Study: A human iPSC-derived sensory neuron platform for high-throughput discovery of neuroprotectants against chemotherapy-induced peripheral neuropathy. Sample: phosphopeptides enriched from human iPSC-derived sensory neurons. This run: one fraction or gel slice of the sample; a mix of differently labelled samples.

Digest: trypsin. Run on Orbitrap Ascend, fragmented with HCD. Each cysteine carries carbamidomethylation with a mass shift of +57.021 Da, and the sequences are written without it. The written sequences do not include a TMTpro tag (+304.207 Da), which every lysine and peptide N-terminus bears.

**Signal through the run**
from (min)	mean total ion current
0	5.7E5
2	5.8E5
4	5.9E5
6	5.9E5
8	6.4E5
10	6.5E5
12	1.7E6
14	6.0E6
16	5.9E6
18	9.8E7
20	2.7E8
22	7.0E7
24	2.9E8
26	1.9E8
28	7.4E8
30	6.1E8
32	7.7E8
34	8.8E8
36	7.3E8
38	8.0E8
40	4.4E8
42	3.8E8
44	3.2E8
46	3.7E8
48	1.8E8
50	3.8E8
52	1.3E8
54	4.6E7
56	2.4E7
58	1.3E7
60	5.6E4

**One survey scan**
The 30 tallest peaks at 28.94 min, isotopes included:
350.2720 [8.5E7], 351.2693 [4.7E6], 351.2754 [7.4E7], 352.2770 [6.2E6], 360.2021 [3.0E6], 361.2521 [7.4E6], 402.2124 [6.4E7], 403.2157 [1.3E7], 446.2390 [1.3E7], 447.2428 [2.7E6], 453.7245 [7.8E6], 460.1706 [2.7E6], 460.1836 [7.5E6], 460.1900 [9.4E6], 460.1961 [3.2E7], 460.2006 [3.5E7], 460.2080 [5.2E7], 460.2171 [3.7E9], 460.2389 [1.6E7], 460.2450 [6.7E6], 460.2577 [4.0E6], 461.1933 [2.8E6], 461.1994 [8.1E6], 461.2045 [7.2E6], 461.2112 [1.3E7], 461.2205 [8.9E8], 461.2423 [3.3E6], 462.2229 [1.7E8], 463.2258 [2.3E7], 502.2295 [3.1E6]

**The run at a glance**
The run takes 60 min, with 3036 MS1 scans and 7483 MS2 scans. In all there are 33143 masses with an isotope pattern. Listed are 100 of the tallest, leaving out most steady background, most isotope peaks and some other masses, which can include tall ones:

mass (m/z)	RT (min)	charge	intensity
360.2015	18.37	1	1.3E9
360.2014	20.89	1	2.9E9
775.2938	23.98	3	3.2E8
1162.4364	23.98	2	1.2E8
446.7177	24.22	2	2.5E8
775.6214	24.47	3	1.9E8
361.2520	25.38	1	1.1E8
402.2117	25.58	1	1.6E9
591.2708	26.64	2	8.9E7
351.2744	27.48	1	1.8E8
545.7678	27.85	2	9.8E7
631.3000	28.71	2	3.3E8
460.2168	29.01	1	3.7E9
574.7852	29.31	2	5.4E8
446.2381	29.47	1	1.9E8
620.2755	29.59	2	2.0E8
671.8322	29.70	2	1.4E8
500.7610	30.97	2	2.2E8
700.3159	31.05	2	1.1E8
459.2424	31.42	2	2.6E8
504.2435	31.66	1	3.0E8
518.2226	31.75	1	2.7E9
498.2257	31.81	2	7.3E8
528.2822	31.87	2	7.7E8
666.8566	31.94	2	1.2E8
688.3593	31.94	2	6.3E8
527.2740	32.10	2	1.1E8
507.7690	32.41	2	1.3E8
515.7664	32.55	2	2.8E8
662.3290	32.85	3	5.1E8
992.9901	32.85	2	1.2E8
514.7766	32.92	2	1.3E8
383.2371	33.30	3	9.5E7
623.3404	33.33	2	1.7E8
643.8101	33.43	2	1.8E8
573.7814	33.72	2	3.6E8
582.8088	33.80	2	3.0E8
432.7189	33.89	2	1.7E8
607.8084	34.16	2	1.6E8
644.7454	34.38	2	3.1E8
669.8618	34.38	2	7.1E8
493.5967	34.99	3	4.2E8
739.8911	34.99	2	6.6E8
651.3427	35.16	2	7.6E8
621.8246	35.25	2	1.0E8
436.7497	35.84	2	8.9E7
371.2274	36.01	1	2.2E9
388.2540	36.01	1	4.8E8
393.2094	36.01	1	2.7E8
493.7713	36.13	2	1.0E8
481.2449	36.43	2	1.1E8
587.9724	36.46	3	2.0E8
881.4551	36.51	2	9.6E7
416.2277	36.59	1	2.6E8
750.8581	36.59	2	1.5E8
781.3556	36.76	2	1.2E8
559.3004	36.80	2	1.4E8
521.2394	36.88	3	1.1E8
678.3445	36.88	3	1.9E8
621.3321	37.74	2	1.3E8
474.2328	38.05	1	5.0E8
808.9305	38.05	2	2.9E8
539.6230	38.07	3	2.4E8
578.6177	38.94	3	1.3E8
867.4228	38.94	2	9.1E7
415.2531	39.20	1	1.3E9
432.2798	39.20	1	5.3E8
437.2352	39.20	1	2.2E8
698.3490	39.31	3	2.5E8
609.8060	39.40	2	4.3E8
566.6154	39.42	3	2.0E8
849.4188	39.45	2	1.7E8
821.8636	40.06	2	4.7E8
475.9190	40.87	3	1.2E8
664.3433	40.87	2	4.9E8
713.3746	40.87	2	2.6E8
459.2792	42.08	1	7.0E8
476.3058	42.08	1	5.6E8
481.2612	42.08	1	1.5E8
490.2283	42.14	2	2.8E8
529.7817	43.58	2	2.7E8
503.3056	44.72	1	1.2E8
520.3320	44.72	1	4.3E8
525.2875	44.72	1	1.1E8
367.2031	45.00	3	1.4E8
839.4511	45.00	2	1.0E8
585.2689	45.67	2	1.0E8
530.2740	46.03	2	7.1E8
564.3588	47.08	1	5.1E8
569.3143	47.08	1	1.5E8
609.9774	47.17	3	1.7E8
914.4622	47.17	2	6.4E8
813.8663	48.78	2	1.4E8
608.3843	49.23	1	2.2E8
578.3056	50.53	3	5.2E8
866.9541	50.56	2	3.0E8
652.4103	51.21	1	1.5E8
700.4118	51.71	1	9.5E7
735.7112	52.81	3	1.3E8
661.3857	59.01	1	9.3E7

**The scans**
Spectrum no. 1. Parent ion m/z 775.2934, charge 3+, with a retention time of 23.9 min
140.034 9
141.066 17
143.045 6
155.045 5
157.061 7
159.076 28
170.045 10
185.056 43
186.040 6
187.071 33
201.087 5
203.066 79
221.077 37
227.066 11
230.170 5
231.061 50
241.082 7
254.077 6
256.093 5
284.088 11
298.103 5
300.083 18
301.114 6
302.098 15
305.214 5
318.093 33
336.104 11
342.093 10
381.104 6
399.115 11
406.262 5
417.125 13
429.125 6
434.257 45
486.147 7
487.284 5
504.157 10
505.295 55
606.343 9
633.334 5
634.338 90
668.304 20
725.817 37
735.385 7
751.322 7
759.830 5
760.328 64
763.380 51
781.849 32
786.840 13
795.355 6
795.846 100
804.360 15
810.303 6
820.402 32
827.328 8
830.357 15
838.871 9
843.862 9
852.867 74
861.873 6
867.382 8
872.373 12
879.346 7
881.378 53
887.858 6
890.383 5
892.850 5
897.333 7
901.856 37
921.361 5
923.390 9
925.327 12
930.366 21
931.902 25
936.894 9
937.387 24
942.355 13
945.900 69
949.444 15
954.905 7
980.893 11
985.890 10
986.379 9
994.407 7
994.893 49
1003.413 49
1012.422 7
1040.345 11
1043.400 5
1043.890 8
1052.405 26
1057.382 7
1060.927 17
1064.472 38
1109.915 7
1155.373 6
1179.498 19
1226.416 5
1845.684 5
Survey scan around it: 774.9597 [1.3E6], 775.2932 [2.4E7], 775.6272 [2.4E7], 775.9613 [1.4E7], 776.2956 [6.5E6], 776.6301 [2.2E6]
Call: EAEEGEDDRDS(+79.97)ANGEDDS
Est. probability: 99%
Assigned peaks: 795.846 -> b12-98^2 | 634.338 -> b3 | 203.066 -> y2-18 | 852.867 -> b13-98^2 | 945.900 -> b15-98^2 | 760.328 -> b11-98^2 | 505.295 -> b2 | 881.378 -> b14-98^2 | 763.380 -> b4 | 231.061 -> int DD | 1003.413 -> b16-98^2 | 994.893 -> b15^2 | 434.257 -> b1 | 1064.472 -> b7 | 901.856 -> b13^2 | 221.077 -> y2 | 725.817 -> b10^2 | 318.093 -> y3-18 | 187.071 -> int EG | 820.402 -> b5 | 159.076 -> int EG-28 | 1052.405 -> b16^2 | 930.366 -> b14^2 | 668.304 -> b9^2 | 1179.498 -> b8 | 1060.927 -> b17-98^2 | 302.098 -> int GED | 949.444 -> b6 | 417.125 -> int GEDD | 284.088 -> int GED-18 | 336.104 -> y3 | 504.157 -> y5-18 | 985.890 -> b15-18^2 | 606.343 -> a3 | 986.379 -> b15-17^2 | 1043.890 -> b16-17^2 | 735.385 -> a4 | 1109.915 -> b17^2 | 301.114 -> int NGE | 487.284 -> b2-18 | 1043.400 -> b16-18^2 | 892.850 -> b13-18^2 | 921.361 -> b14-18^2 | 406.262 -> a1 | 201.087 -> int AE | 305.214 -> whole tag

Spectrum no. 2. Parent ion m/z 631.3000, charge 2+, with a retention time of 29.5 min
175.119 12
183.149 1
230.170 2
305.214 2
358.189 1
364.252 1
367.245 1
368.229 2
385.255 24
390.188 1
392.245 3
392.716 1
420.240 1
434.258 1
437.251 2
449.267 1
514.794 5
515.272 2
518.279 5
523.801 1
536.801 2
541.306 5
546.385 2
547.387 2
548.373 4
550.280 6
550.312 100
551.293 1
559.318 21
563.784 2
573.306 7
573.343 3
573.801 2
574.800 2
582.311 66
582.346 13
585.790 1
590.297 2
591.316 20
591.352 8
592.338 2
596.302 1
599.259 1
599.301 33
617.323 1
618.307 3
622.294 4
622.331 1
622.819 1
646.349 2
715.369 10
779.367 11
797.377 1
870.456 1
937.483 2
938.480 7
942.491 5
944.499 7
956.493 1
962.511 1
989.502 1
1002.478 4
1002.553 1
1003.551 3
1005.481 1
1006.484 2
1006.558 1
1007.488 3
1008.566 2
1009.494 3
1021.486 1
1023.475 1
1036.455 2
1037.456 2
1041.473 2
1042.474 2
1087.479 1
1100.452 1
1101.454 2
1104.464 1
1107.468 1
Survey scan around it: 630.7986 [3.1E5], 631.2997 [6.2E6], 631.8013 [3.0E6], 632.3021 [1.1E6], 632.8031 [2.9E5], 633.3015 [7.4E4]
Call: SGM(+15.99)NS(+79.97)PLR
Est. probability: 99%
Assigned peaks: 582.311 -> p-98^2 | 599.301 -> p-64^2 | 385.255 -> y3 | 175.119 -> y1 | 779.367 -> b5-98 | 622.294 -> p-18^2 | 392.245 -> b1 | 368.229 -> y3-17 | 646.349 -> b4-64 | 305.214 -> whole tag | 367.245 -> y3-18 | 989.502 -> b7-98 | 1023.475 -> b7-64 | 1087.479 -> b7 | 364.252 -> a1 | 596.302 -> b3 | 449.267 -> b2

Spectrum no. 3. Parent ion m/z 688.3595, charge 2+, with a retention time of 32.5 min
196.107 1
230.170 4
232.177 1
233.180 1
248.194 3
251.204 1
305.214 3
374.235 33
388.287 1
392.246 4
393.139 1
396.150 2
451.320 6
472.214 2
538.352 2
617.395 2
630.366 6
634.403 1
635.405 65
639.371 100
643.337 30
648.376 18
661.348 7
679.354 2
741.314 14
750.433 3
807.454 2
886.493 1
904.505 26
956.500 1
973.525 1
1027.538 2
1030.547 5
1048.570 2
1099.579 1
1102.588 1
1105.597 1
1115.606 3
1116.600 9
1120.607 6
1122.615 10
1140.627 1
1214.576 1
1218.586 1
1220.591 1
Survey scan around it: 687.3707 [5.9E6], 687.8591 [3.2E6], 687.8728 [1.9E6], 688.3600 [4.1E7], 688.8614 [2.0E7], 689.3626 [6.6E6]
Call: S(+79.97)PGDPSK
Est. probability: 99%
Assigned peaks: 639.371 -> p-98^2 | 635.405 -> y3 | 643.337 -> b4-98 | 904.505 -> y6 | 741.314 -> b4 | 451.320 -> y1 | 305.214 -> whole tag | 750.433 -> y4 | 538.352 -> y2 | 617.395 -> y3-18 | 807.454 -> y5 | 472.214 -> b1 | 679.354 -> p-18^2 | 886.493 -> y6-18

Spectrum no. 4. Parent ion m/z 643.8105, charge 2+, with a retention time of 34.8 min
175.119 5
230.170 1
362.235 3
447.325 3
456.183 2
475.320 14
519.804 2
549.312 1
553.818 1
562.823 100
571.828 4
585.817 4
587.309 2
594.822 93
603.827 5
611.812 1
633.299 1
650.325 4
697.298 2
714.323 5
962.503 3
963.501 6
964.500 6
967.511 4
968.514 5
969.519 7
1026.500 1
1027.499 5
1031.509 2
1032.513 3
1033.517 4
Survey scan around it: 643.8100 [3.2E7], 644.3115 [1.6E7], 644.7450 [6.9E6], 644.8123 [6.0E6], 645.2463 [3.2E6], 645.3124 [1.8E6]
Call: GLPPS(+79.97)M(+15.99)ER
Est. probability: 90%
Assigned peaks: 594.822 -> p-98^2 | 475.320 -> b2 | 714.323 -> y6-98 | 175.119 -> y1 | 362.235 -> b1 | 447.325 -> a2 | 611.812 -> p-64^2

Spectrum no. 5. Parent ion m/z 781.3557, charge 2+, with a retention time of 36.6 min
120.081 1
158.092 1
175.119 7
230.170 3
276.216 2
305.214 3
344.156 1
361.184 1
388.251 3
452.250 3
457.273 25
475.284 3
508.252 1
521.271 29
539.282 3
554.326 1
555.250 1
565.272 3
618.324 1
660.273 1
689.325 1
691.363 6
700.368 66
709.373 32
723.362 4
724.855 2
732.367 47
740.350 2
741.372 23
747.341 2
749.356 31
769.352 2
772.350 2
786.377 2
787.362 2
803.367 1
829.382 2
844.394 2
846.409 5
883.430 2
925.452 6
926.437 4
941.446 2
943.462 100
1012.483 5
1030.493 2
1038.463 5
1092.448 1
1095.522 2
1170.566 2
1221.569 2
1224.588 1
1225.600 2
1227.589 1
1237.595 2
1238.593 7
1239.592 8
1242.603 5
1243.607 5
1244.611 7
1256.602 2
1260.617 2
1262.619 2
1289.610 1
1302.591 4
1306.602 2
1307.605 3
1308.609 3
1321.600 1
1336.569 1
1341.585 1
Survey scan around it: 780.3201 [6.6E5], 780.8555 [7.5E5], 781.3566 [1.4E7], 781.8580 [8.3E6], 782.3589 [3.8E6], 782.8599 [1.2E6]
Call: M(+15.99)S(+79.97)PPPSGFGER
Est. probability: 99%
Assigned peaks: 943.462 -> y9 | 732.367 -> p-98^2 | 749.356 -> y7 | 521.271 -> b2-98 | 175.119 -> y1 | 925.452 -> y9-18 | 846.409 -> y8 | 1012.483 -> y10-98 | 926.437 -> y9-17 | 305.214 -> whole tag | 452.250 -> b1 | 565.272 -> y5 | 829.382 -> y8-17 | 772.350 -> p-18^2 | 361.184 -> y3 | 344.156 -> y3-17 | 508.252 -> y4 | 1289.610 -> b10-98 | 158.092 -> y1-17 | 120.081 -> imm F | 555.250 -> b2-64 | 618.324 -> b3-98 | 1092.448 -> y10-18

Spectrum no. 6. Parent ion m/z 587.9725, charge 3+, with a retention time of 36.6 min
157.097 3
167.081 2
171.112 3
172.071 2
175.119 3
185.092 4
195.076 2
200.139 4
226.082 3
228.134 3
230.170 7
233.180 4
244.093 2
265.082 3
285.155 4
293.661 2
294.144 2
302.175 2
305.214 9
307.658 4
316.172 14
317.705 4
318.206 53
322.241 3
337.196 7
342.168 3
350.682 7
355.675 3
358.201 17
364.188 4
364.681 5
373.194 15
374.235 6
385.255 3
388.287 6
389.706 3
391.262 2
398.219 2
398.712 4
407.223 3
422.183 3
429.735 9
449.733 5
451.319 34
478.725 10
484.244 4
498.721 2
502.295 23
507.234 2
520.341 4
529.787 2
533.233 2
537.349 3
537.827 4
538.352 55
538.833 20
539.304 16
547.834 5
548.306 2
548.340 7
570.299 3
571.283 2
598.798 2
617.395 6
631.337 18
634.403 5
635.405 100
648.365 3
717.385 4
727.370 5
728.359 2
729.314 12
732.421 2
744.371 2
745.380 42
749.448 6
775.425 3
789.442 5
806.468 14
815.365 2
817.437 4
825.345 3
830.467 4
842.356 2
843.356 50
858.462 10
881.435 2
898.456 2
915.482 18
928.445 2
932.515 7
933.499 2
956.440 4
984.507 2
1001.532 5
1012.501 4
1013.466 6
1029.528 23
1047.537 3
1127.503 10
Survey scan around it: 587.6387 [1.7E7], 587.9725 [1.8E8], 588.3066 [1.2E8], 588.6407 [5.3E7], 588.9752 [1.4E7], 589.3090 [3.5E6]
Call: S(+79.97)QENLGNPSK
Est. probability: 99%
Assigned peaks: 635.405 -> y3 | 538.352 -> y2 | 318.206 -> y3^2 | 843.356 -> b4 | 745.380 -> b4-98 | 451.319 -> y1 | 1029.528 -> b7-98 | 502.295 -> b2-98 | 915.482 -> b6-98 | 631.337 -> b3-98 | 806.468 -> y5 | 729.314 -> b3 | 1127.503 -> b7 | 858.462 -> b5-98 | 305.214 -> whole tag | 749.448 -> y4 | 1013.466 -> b6 | 617.395 -> y3-18 | 789.442 -> y5-17 | 285.155 -> int NLG | 520.341 -> y2-18 | 200.139 -> int NL-28 | 956.440 -> b5 | 185.092 -> int PS | 228.134 -> int NL | 171.112 -> int LG | 825.345 -> b4-18 | 226.082 -> int EN-18 | 157.097 -> int PS-28 | 167.081 -> int PS-18 | 815.365 -> a4 | 732.421 -> y4-17 | 244.093 -> int EN | 172.071 -> int GN | 928.445 -> a5

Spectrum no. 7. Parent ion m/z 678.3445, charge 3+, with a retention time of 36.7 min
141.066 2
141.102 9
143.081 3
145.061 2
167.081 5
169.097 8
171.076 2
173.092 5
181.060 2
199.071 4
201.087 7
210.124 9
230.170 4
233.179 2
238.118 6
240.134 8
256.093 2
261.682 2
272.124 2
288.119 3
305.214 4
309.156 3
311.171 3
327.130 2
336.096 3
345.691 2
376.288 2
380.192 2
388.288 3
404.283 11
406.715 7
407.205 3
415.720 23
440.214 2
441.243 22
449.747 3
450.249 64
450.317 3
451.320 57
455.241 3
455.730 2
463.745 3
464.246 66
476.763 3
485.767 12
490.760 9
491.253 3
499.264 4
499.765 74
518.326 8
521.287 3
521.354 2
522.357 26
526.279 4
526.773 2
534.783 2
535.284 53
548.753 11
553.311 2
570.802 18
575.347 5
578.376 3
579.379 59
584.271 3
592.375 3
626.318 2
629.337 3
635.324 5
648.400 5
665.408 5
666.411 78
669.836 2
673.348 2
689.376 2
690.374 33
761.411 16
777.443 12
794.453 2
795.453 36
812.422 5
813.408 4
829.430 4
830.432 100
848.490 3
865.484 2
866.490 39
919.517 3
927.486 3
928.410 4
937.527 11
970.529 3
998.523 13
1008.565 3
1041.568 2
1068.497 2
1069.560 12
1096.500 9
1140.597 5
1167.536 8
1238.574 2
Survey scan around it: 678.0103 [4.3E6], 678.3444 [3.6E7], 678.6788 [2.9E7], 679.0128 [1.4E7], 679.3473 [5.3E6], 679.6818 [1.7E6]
Call: VNGDAS(+79.97)PAAAESGAK
Est. probability: 99%
Assigned peaks: 830.432 -> b6-98 | 666.411 -> y4 | 579.379 -> y3 | 451.320 -> y1 | 866.490 -> y6 | 795.453 -> y5 | 690.374 -> b4 | 522.357 -> y2 | 761.411 -> b5 | 998.523 -> b8-98 | 777.443 -> y5-18 | 1069.560 -> b9-98 | 937.527 -> y7 | 404.283 -> b1 | 141.102 -> int PA-28 | 1096.500 -> b8 | 240.134 -> int PAA | 518.326 -> b2 | 169.097 -> int PA | 1167.536 -> b9 | 201.087 -> int AE | 1140.597 -> b10-98 | 173.092 -> int AE-28 | 648.400 -> y4-18 | 575.347 -> b3 | 305.214 -> whole tag | 928.410 -> b6 | 143.081 -> int AA | 927.486 -> b7-98 | 288.119 -> int AES | 311.171 -> int PAAA | 919.517 -> y7-18 | 1008.565 -> y8 | 336.096 -> int AS(+79.97)P | 272.124 -> int AAE | 145.061 -> int SG | 673.348 -> b4-17 | 440.214 -> int PAAAE | 553.311 -> y9^2 | 1238.574 -> b10 | 376.288 -> a1 | 261.682 -> y2^2

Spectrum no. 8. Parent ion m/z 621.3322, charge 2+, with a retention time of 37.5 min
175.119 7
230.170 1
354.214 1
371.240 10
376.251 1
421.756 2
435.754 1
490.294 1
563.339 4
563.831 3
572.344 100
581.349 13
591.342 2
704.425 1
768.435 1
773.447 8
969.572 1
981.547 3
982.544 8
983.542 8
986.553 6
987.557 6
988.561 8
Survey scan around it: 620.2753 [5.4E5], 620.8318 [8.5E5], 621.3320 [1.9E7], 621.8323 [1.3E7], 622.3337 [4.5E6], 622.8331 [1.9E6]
Call: ANTLS(+79.97)PVR
Est. probability: 99%
Assigned peaks: 572.344 -> p-98^2 | 371.240 -> y3 | 773.447 -> b5-98 | 175.119 -> y1 | 591.342 -> b3 | 969.572 -> b7-98 | 376.251 -> b1 | 490.294 -> b2 | 704.425 -> b4 | 768.435 -> y7-98 | 354.214 -> y3-17

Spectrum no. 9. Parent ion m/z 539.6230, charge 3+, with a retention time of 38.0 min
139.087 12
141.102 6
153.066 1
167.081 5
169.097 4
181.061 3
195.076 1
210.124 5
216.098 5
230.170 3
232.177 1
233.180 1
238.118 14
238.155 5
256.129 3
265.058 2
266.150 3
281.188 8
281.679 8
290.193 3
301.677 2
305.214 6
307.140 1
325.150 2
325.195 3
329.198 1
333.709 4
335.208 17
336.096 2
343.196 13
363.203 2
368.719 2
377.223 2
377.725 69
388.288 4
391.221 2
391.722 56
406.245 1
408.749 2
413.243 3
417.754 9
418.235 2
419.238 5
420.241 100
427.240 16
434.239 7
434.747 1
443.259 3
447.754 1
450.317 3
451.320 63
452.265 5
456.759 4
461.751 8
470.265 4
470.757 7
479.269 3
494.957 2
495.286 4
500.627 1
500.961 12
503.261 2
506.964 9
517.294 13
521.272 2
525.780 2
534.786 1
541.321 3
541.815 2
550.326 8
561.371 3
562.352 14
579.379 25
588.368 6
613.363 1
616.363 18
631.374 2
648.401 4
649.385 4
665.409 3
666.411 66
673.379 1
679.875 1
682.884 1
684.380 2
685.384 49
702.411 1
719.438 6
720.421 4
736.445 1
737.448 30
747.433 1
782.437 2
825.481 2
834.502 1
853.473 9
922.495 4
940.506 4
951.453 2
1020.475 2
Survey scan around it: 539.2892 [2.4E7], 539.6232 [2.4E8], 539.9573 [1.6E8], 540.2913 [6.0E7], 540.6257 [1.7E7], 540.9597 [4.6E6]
Call: DPVS(+79.97)PASQK
Est. probability: 99%
Assigned peaks: 420.241 -> b1 | 666.411 -> y3 | 451.320 -> y1 | 685.384 -> b4-98 | 737.448 -> y4 | 579.379 -> y2 | 616.363 -> b3 | 562.352 -> y2-17 | 238.118 -> int PAS-18 | 517.294 -> b2 | 506.964 -> p-98^3 | 853.473 -> b6-98 | 417.754 -> y5^2 | 550.326 -> y8-98^2 | 281.679 -> y2-17^2 | 305.214 -> whole tag | 141.102 -> int PA-28 | 588.368 -> a3 | 719.438 -> y4-18 | 216.098 -> int SQ | 452.265 -> y6-98^2 | 169.097 -> int PA | 720.421 -> y4-17 | 648.401 -> y3-18 | 940.506 -> b7-98 | 333.709 -> y3^2 | 649.385 -> y3-17 | 561.371 -> y2-18 | 325.195 -> y3-17^2 | 256.129 -> int PAS | 290.193 -> y2^2 | 408.749 -> y5-18^2 | 265.058 -> int S(+79.97)P | 782.437 -> b5-98 | 336.096 -> int S(+79.97)PA | 951.453 -> b6 | 1020.475 -> b7-18 | 834.502 -> y5

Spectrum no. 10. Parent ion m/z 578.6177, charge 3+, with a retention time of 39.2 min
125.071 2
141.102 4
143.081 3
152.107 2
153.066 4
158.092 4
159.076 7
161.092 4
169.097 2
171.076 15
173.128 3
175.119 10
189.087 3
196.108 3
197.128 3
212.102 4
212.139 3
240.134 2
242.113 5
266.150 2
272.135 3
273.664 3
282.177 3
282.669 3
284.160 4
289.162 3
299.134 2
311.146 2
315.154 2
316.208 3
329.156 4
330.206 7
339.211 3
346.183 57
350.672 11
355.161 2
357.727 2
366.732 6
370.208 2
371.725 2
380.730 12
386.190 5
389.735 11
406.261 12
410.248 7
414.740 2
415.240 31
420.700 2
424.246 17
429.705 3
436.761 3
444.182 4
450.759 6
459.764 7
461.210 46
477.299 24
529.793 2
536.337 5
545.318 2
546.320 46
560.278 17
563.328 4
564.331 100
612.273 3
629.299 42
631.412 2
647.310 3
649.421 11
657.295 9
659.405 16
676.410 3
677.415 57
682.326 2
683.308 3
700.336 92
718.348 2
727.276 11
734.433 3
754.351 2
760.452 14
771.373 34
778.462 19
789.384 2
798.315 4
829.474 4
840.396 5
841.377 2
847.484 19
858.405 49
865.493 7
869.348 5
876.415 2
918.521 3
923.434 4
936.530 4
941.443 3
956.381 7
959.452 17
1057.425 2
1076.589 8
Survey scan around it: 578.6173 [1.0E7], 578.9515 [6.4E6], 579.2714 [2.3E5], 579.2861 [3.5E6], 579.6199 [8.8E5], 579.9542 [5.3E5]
Call: TASLTSAAS(+79.97)VDGNR
Est. probability: 99%
Assigned peaks: 564.331 -> b3 | 700.336 -> y7-98 | 346.183 -> y3 | 677.415 -> b4 | 858.405 -> y9-98 | 546.320 -> b3-18 | 461.210 -> y4 | 629.299 -> y6-98 | 771.373 -> y8-98 | 477.299 -> b2 | 847.484 -> b6-18 | 778.462 -> b5 | 560.278 -> y5 | 959.452 -> y10-98 | 659.405 -> b4-18 | 171.076 -> int TS-18 | 760.452 -> b5-18 | 406.261 -> b1 | 649.421 -> a4 | 350.672 -> y7-98^2 | 727.276 -> y6 | 175.119 -> y1 | 1076.589 -> b9-98 | 865.493 -> b6 | 159.076 -> int AS | 956.381 -> y9 | 869.348 -> y8 | 536.337 -> a3 | 386.190 -> y8-98^2 | 936.530 -> b7 | 158.092 -> y1-17 | 161.092 -> int TS-28 | 329.156 -> y3-17 | 444.182 -> y4-17 | 798.315 -> y7 | 918.521 -> b7-18 | 429.705 -> y9-98^2 | 189.087 -> int TS | 289.162 -> y2 | 143.081 -> int AA | 272.135 -> y2-17 | 315.154 -> y6-98^2 | 1057.425 -> y10

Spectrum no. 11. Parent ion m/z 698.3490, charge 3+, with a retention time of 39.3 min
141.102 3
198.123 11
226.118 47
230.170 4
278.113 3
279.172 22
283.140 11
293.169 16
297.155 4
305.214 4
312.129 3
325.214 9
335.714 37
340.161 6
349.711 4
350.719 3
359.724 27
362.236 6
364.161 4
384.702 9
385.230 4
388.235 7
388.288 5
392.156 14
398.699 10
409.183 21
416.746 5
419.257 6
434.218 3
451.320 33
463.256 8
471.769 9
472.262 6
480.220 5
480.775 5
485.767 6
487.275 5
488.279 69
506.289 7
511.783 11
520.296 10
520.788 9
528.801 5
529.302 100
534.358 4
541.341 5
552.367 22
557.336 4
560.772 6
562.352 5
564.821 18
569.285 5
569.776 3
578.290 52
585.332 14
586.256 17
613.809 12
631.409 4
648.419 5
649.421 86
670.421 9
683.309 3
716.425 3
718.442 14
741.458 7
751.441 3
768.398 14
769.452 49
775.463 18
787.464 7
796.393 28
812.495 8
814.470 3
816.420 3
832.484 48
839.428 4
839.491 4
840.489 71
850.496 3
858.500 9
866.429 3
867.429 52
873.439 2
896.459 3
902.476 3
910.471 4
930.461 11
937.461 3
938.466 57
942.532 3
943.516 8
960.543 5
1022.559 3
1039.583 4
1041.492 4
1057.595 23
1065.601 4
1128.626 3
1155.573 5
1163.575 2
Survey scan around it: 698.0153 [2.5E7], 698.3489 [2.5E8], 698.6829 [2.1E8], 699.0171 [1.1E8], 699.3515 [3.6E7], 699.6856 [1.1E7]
Call: GGS(+79.97)PLAAPQGGS(+79.97)PTK
Est. probability: 99%
Assigned peaks: 529.302 -> y8-98^2 | 649.421 -> y3 | 840.489 -> b7-98 | 488.279 -> b3-98 | 938.466 -> b7 | 578.290 -> y8^2 | 867.429 -> b6 | 769.452 -> b6-98 | 832.484 -> y6-98 | 226.118 -> int PQ | 451.320 -> y1 | 796.393 -> b5 | 359.724 -> y4-98^2 | 1057.595 -> y8-98 | 552.367 -> y2 | 775.463 -> y5-98 | 564.821 -> y9-98^2 | 586.256 -> b3 | 585.332 -> b4-98 | 718.442 -> y4-98 | 768.398 -> a5 | 613.809 -> y9^2 | 283.140 -> int PQG | 930.461 -> y6 | 198.123 -> int PQ-28 | 325.214 -> y3^2 | 388.235 -> y5-98^2 | 419.257 -> b2 | 340.161 -> int PQGG | 362.236 -> b1 | 480.775 -> y7-98^2 | 960.543 -> y7-98 | 416.746 -> y6-98^2 | 1155.573 -> y8 | 569.285 -> y8-18^2 | 305.214 -> whole tag | 910.471 -> a7 | 631.409 -> y3-18 | 534.358 -> y2-18 | 1065.601 -> b9-98 | 1041.492 -> y7-17 | 297.155 -> int APQ | 1128.626 -> y9-98 | 683.309 -> b4 | 816.420 -> y4 | 569.776 -> y8-17^2 | 873.439 -> y5 | 1163.575 -> b9

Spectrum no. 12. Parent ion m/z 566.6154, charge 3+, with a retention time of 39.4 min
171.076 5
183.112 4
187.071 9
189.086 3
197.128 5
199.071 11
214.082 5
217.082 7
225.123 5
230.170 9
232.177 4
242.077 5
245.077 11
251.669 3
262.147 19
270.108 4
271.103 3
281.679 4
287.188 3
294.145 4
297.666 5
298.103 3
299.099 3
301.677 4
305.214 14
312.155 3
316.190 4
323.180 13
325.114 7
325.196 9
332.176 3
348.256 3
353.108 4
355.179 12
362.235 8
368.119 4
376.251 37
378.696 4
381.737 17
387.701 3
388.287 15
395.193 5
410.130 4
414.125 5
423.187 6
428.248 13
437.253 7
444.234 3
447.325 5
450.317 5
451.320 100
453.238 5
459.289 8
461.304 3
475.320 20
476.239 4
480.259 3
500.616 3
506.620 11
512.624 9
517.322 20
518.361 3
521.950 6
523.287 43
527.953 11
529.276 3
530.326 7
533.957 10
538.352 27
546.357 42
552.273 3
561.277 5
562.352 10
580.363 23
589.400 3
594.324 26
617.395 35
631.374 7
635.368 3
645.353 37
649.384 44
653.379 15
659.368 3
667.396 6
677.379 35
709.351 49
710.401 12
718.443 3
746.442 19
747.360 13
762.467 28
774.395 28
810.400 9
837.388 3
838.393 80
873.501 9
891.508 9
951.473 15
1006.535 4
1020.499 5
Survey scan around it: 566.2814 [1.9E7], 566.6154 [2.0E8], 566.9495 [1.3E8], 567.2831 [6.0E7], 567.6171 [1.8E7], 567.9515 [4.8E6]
Call: AM(+15.99)ADELS(+79.97)EK
Est. probability: 99%
Assigned peaks: 451.320 -> y1 | 838.393 -> b5 | 709.351 -> b4 | 649.384 -> y3-98 | 523.287 -> b2 | 376.251 -> b1 | 645.353 -> b4-64 | 762.467 -> y4-98 | 774.395 -> b5-64 | 594.324 -> b3 | 580.363 -> y2 | 381.737 -> y4-98^2 | 951.473 -> b6 | 305.214 -> whole tag | 747.360 -> y3 | 245.077 -> int DE | 533.957 -> p-98^3 | 562.352 -> y2-18 | 187.071 -> int AD | 810.400 -> a5 | 325.196 -> y3-98^2 | 891.508 -> y5-98 | 459.289 -> b2-64 | 217.082 -> int DE-28 | 530.326 -> b3-64 | 1020.499 -> b7-98 | 281.679 -> y2-18^2 | 410.130 -> int ELS(+79.97) | 1006.535 -> y6-98 | 348.256 -> a1

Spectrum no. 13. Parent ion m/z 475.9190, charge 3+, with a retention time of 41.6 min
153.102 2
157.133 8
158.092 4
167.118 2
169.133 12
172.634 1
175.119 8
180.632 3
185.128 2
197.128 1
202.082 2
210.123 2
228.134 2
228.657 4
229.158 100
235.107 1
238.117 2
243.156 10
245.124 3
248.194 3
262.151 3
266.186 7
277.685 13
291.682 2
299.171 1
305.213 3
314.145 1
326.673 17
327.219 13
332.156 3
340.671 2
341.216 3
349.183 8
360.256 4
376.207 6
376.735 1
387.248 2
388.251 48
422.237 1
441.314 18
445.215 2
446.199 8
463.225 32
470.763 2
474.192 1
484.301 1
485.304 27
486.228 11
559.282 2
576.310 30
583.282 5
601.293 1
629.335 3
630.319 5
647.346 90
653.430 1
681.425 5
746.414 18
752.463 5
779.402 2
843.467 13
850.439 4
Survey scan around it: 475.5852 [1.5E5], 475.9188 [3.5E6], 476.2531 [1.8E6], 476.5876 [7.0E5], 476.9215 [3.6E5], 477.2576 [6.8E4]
Call: T(+79.97)PPVALNSSR
Est. probability: 99%
Assigned peaks: 647.346 -> y6 | 463.225 -> y4 | 576.310 -> y5 | 485.304 -> b2-98 | 746.414 -> y7 | 843.467 -> y8 | 169.133 -> int PV-28 | 486.228 -> b1 | 349.183 -> y3 | 175.119 -> y1 | 157.133 -> int AL-28 | 446.199 -> y4-17 | 752.463 -> b5-98 | 583.282 -> b2 | 630.319 -> y6-17 | 681.425 -> b4-98 | 850.439 -> b5 | 158.092 -> y1-17 | 245.124 -> y2-17 | 305.213 -> whole tag | 629.335 -> y6-18 | 332.156 -> y3-17 | 262.151 -> y2 | 228.134 -> int LN | 559.282 -> y5-17 | 470.763 -> y9^2 | 779.402 -> b4 | 202.082 -> int NS | 185.128 -> int AL | 445.215 -> y4-18 | 299.171 -> int ALN | 422.237 -> y8^2 | 197.128 -> int PV

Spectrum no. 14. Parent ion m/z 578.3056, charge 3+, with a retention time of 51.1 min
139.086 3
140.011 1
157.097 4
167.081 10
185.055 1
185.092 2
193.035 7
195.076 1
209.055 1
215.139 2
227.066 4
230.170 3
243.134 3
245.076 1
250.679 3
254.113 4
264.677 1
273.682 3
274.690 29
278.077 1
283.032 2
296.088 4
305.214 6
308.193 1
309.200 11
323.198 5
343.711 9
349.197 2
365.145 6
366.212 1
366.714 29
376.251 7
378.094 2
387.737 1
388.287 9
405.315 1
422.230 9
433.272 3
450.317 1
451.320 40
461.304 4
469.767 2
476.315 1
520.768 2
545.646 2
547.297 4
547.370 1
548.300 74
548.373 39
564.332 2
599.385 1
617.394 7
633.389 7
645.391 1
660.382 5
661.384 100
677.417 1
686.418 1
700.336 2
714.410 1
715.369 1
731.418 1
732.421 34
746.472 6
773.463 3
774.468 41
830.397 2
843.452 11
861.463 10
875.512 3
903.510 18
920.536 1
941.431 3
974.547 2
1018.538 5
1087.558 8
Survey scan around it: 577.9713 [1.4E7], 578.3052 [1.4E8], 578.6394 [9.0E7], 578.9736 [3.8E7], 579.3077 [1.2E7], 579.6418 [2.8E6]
Call: AGDLLEDS(+79.97)PK
Est. probability: 99%
Assigned peaks: 661.384 -> b4 | 548.300 -> b3 | 774.468 -> b5 | 451.320 -> y1 | 548.373 -> y2 | 732.421 -> y4-98 | 366.714 -> y4-98^2 | 274.690 -> y2^2 | 903.510 -> b6 | 309.200 -> y3-98^2 | 861.463 -> y5-98 | 1087.558 -> b8-98 | 617.394 -> y3-98 | 633.389 -> a4 | 376.251 -> b1 | 305.214 -> whole tag | 746.472 -> a5 | 1018.538 -> b7 | 227.066 -> int ED-18 | 433.272 -> b2 | 941.431 -> y5-18 | 243.134 -> int LE | 875.512 -> a6 | 215.139 -> int LE-28 | 830.397 -> y4 | 545.646 -> p-98^3 | 974.547 -> y6-98 | 283.032 -> int DS(+79.97) | 245.076 -> int ED | 715.369 -> y3

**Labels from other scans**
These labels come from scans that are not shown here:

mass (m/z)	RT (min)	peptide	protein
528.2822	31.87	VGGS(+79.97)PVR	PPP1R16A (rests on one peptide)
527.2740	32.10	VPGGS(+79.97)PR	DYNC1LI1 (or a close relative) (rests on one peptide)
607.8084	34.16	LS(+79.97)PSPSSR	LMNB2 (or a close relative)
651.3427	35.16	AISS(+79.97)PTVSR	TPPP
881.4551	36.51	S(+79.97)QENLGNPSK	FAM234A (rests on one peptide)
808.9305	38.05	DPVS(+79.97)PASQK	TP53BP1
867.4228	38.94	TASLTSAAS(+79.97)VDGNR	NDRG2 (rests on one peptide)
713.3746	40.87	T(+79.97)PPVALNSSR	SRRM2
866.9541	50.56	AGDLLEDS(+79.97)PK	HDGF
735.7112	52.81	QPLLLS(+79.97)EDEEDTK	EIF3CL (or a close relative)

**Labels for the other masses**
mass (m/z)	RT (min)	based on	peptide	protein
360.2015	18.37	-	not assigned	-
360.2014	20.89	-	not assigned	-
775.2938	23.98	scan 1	EAEEGEDDRDS(+79.97)ANGEDDS	HNRNPC
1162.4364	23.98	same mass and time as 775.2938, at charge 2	EAEEGEDDRDS(+79.97)ANGEDDS	HNRNPC
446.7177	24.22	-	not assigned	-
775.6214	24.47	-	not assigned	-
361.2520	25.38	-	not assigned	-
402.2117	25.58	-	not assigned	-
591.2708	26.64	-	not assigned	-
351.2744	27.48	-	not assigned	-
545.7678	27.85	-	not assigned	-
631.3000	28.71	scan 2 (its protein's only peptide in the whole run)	SGM(+15.99)NS(+79.97)PLR	ZNF148 (rests on one peptide)
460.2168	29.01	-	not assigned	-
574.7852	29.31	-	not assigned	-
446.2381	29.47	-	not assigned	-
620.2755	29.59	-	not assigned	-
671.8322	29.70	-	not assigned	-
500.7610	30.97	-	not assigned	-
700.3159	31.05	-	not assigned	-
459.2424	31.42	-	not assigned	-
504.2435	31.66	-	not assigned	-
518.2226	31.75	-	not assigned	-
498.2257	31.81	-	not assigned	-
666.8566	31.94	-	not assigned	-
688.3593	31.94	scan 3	S(+79.97)PGDPSK	TPPP
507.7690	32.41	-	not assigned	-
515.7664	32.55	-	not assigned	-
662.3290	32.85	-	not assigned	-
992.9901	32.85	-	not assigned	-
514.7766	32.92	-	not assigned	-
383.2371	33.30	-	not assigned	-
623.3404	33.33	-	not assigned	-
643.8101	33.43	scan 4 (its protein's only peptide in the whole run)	GLPPS(+79.97)M(+15.99)ER	RBMX (rests on one peptide)
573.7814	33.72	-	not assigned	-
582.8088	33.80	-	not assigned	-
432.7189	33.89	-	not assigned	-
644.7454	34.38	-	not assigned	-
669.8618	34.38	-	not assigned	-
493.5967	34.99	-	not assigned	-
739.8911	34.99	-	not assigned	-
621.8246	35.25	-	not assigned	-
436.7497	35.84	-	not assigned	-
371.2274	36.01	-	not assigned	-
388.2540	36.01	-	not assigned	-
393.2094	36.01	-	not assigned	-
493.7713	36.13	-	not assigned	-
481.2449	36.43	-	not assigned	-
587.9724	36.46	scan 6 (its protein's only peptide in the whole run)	S(+79.97)QENLGNPSK	FAM234A (rests on one peptide)
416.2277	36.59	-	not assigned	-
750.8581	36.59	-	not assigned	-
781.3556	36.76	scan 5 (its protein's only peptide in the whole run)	M(+15.99)S(+79.97)PPPSGFGER	RAVER1 (rests on one peptide)
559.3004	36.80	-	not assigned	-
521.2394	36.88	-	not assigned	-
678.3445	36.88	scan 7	VNGDAS(+79.97)PAAAESGAK	MARCKS
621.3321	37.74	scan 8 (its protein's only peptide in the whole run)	ANTLS(+79.97)PVR	PEAK1 (rests on one peptide)
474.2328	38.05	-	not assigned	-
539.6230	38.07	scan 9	DPVS(+79.97)PASQK	TP53BP1
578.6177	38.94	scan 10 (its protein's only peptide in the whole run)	TASLTSAAS(+79.97)VDGNR	NDRG2 (rests on one peptide)
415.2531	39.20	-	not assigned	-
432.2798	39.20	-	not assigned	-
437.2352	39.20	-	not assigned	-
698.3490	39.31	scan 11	GGS(+79.97)PLAAPQGGS(+79.97)PTK	CTNND2
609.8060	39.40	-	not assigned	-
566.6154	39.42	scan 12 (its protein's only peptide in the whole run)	AM(+15.99)ADELS(+79.97)EK	CAV1 (rests on one peptide)
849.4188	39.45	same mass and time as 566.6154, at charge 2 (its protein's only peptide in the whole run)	AM(+15.99)ADELS(+79.97)EK	CAV1 (rests on one peptide)
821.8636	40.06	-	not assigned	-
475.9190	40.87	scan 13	T(+79.97)PPVALNSSR	SRRM2
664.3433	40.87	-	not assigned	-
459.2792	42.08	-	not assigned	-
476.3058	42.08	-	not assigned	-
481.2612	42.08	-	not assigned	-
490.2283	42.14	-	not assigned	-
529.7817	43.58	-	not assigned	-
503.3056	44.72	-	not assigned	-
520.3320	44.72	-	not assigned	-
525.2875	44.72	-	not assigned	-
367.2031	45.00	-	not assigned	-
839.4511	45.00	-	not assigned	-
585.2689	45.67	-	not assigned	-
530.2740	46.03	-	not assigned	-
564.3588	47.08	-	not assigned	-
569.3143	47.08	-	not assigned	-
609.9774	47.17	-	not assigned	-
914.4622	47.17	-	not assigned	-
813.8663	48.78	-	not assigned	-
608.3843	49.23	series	likely a PEG-type polymer or detergent, in a series 44.026 Da apart in neutral mass	-
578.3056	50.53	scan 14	AGDLLEDS(+79.97)PK	HDGF
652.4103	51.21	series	likely a PEG-type polymer or detergent, in a series 44.026 Da apart in neutral mass	-
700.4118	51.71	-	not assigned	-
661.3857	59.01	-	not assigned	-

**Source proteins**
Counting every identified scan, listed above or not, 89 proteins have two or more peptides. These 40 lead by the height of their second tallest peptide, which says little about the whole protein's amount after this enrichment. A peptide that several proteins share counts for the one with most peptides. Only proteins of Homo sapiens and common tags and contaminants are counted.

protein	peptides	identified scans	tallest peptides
Tubulin polymerization-promoting protein (TPPP, O94811)	2	48	7.6E8 6.3E8
Serine/arginine repetitive matrix protein 2 (SRRM2, Q9UQ35)	18	87	2.6E8 5.9E7 4.8E6
Paralemmin-1 (PALM, O75781)	2	26	5.9E7 2.3E7
Lamin-B2 (LMNB2, Q03252)	2	26	1.6E8 2.1E7
Microtubule-associated protein 4 (MAP4, P27816)	4	18	2.2E7 2.1E7 2.8E6
Catenin delta-2 (CTNND2, Q9UQB3)	8	20	2.5E8 2.0E7 1.7E7
Pleckstrin homology-like domain family B member 1 (PHLDB1, Q86UU1)	2	10	1.4E7 1.3E7
Heterogeneous nuclear ribonucleoproteins C1/C2 (HNRNPC, P07910)	8	21	3.2E8 1.2E7 1.8E6
Myristoylated alanine-rich C-kinase substrate (MARCKS, P29966)	4	20	1.9E8 6.2E6 2.5E6
Glial fibrillary acidic protein (GFAP, P14136)	6	12	1.2E7 6.2E6 2.9E6
17S U2 SnRNP complex component HTATSF1 (HTATSF1, O43719)	2	3	7.2E6 4.9E6
Serine/threonine-protein kinase PRP4 homolog (PRP4K, Q13523)	3	5	4.6E6 4.4E6 1.6E6
LIM domain and actin-binding protein 1 (LIMA1, Q9UHB6)	3	10	3.5E7 3.2E6 0
Tyrosine-protein phosphatase non-receptor type 13 (PTPN13, Q12923)	3	4	5.8E6 3.2E6 1.0E6
Sorting nexin-17 (SNX17, Q15036)	2	6	1.7E7 3.1E6
Stonin-2 (STON2, Q8WXE9)	2	3	4.1E6 3.1E6
Transcription intermediary factor 1-beta (TRIM28, Q13263)	3	4	1.8E7 2.5E6 1.8E6
Vimentin (VIM, P08670)	7	26	2.5E6 2.4E6 1.7E6
1-phosphatidylinositol 4,5-bisphosphate phosphodiesterase eta-1 (PLCH1, Q4KWH8)	2	3	4.2E6 2.1E6
Microtubule-associated protein tau (MAPT, P10636)	2	2	4.6E6 2.1E6
Ribosome-binding protein 1 (RRBP1, Q9P2E9)	3	13	5.0E7 2.0E6 6.7E5
Prelamin-A/C (LMNA, P02545)	4	15	2.0E7 1.9E6 9.0E5
Palmitoyltransferase ZDHHC5 (ZDHHC5, Q9C0B5)	2	5	2.5E6 1.8E6
Insulin receptor substrate 2 (IRS2, Q9Y4H2)	2	3	4.4E6 1.8E6
Plectin (PLEC, Q15149)	2	3	1.9E7 1.3E6
E3 ubiquitin-protein ligase RNF169 (RNF169, Q8NCN4)	2	4	1.1E6 1.0E6
Isoform 5 of RNA-binding protein 10 (RBM10, P98175-5) (or a close relative)	2	3	2.5E6 1.0E6
Hepatoma-derived growth factor (HDGF, P51858)	3	15	5.2E8 9.4E5 6.8E5
MAP7 domain-containing protein 1 (MAP7D1, Q3KQU3)	2	4	2.1E6 9.4E5
Pleckstrin homology domain-containing family A member 7 (PLEKHA7, Q6IQ23)	3	14	2.5E7 8.9E5 0
Serine/arginine repetitive matrix protein 1 (SRRM1, Q8IYB3)	6	18	2.0E8 8.7E5 0
Rho guanine nucleotide exchange factor 12 (ARHGEF12, Q9NZN5)	2	3	2.0E6 8.0E5
RNA-binding protein 14 (RBM14, Q96PK6)	2	2	1.3E6 7.8E5
Atrophin-1 (ATN1, P54259)	2	2	4.9E6 7.3E5
Folliculin-interacting protein 1 (FNIP1, Q8TF40)	2	3	2.8E6 5.6E5
Protein scribble homolog (SCRIB, Q14160)	3	17	8.4E7 5.3E5 3.7E5
Isoform LCRMP-4 of Dihydropyrimidinase-related protein 3 (DPYSL3, Q14195-2) (or a close relative)	2	3	8.2E7 5.2E5
Splicing factor, arginine/serine-rich 19 (SCAF1, Q9H7N4)	3	4	8.9E5 5.1E5 0
Zinc finger protein 318 (ZNF318, Q5VUA4)	2	4	1.6E7 4.5E5
Cyclin-dependent kinase 12 (CDK12, Q9NYV4)	2	3	8.3E6 4.3E5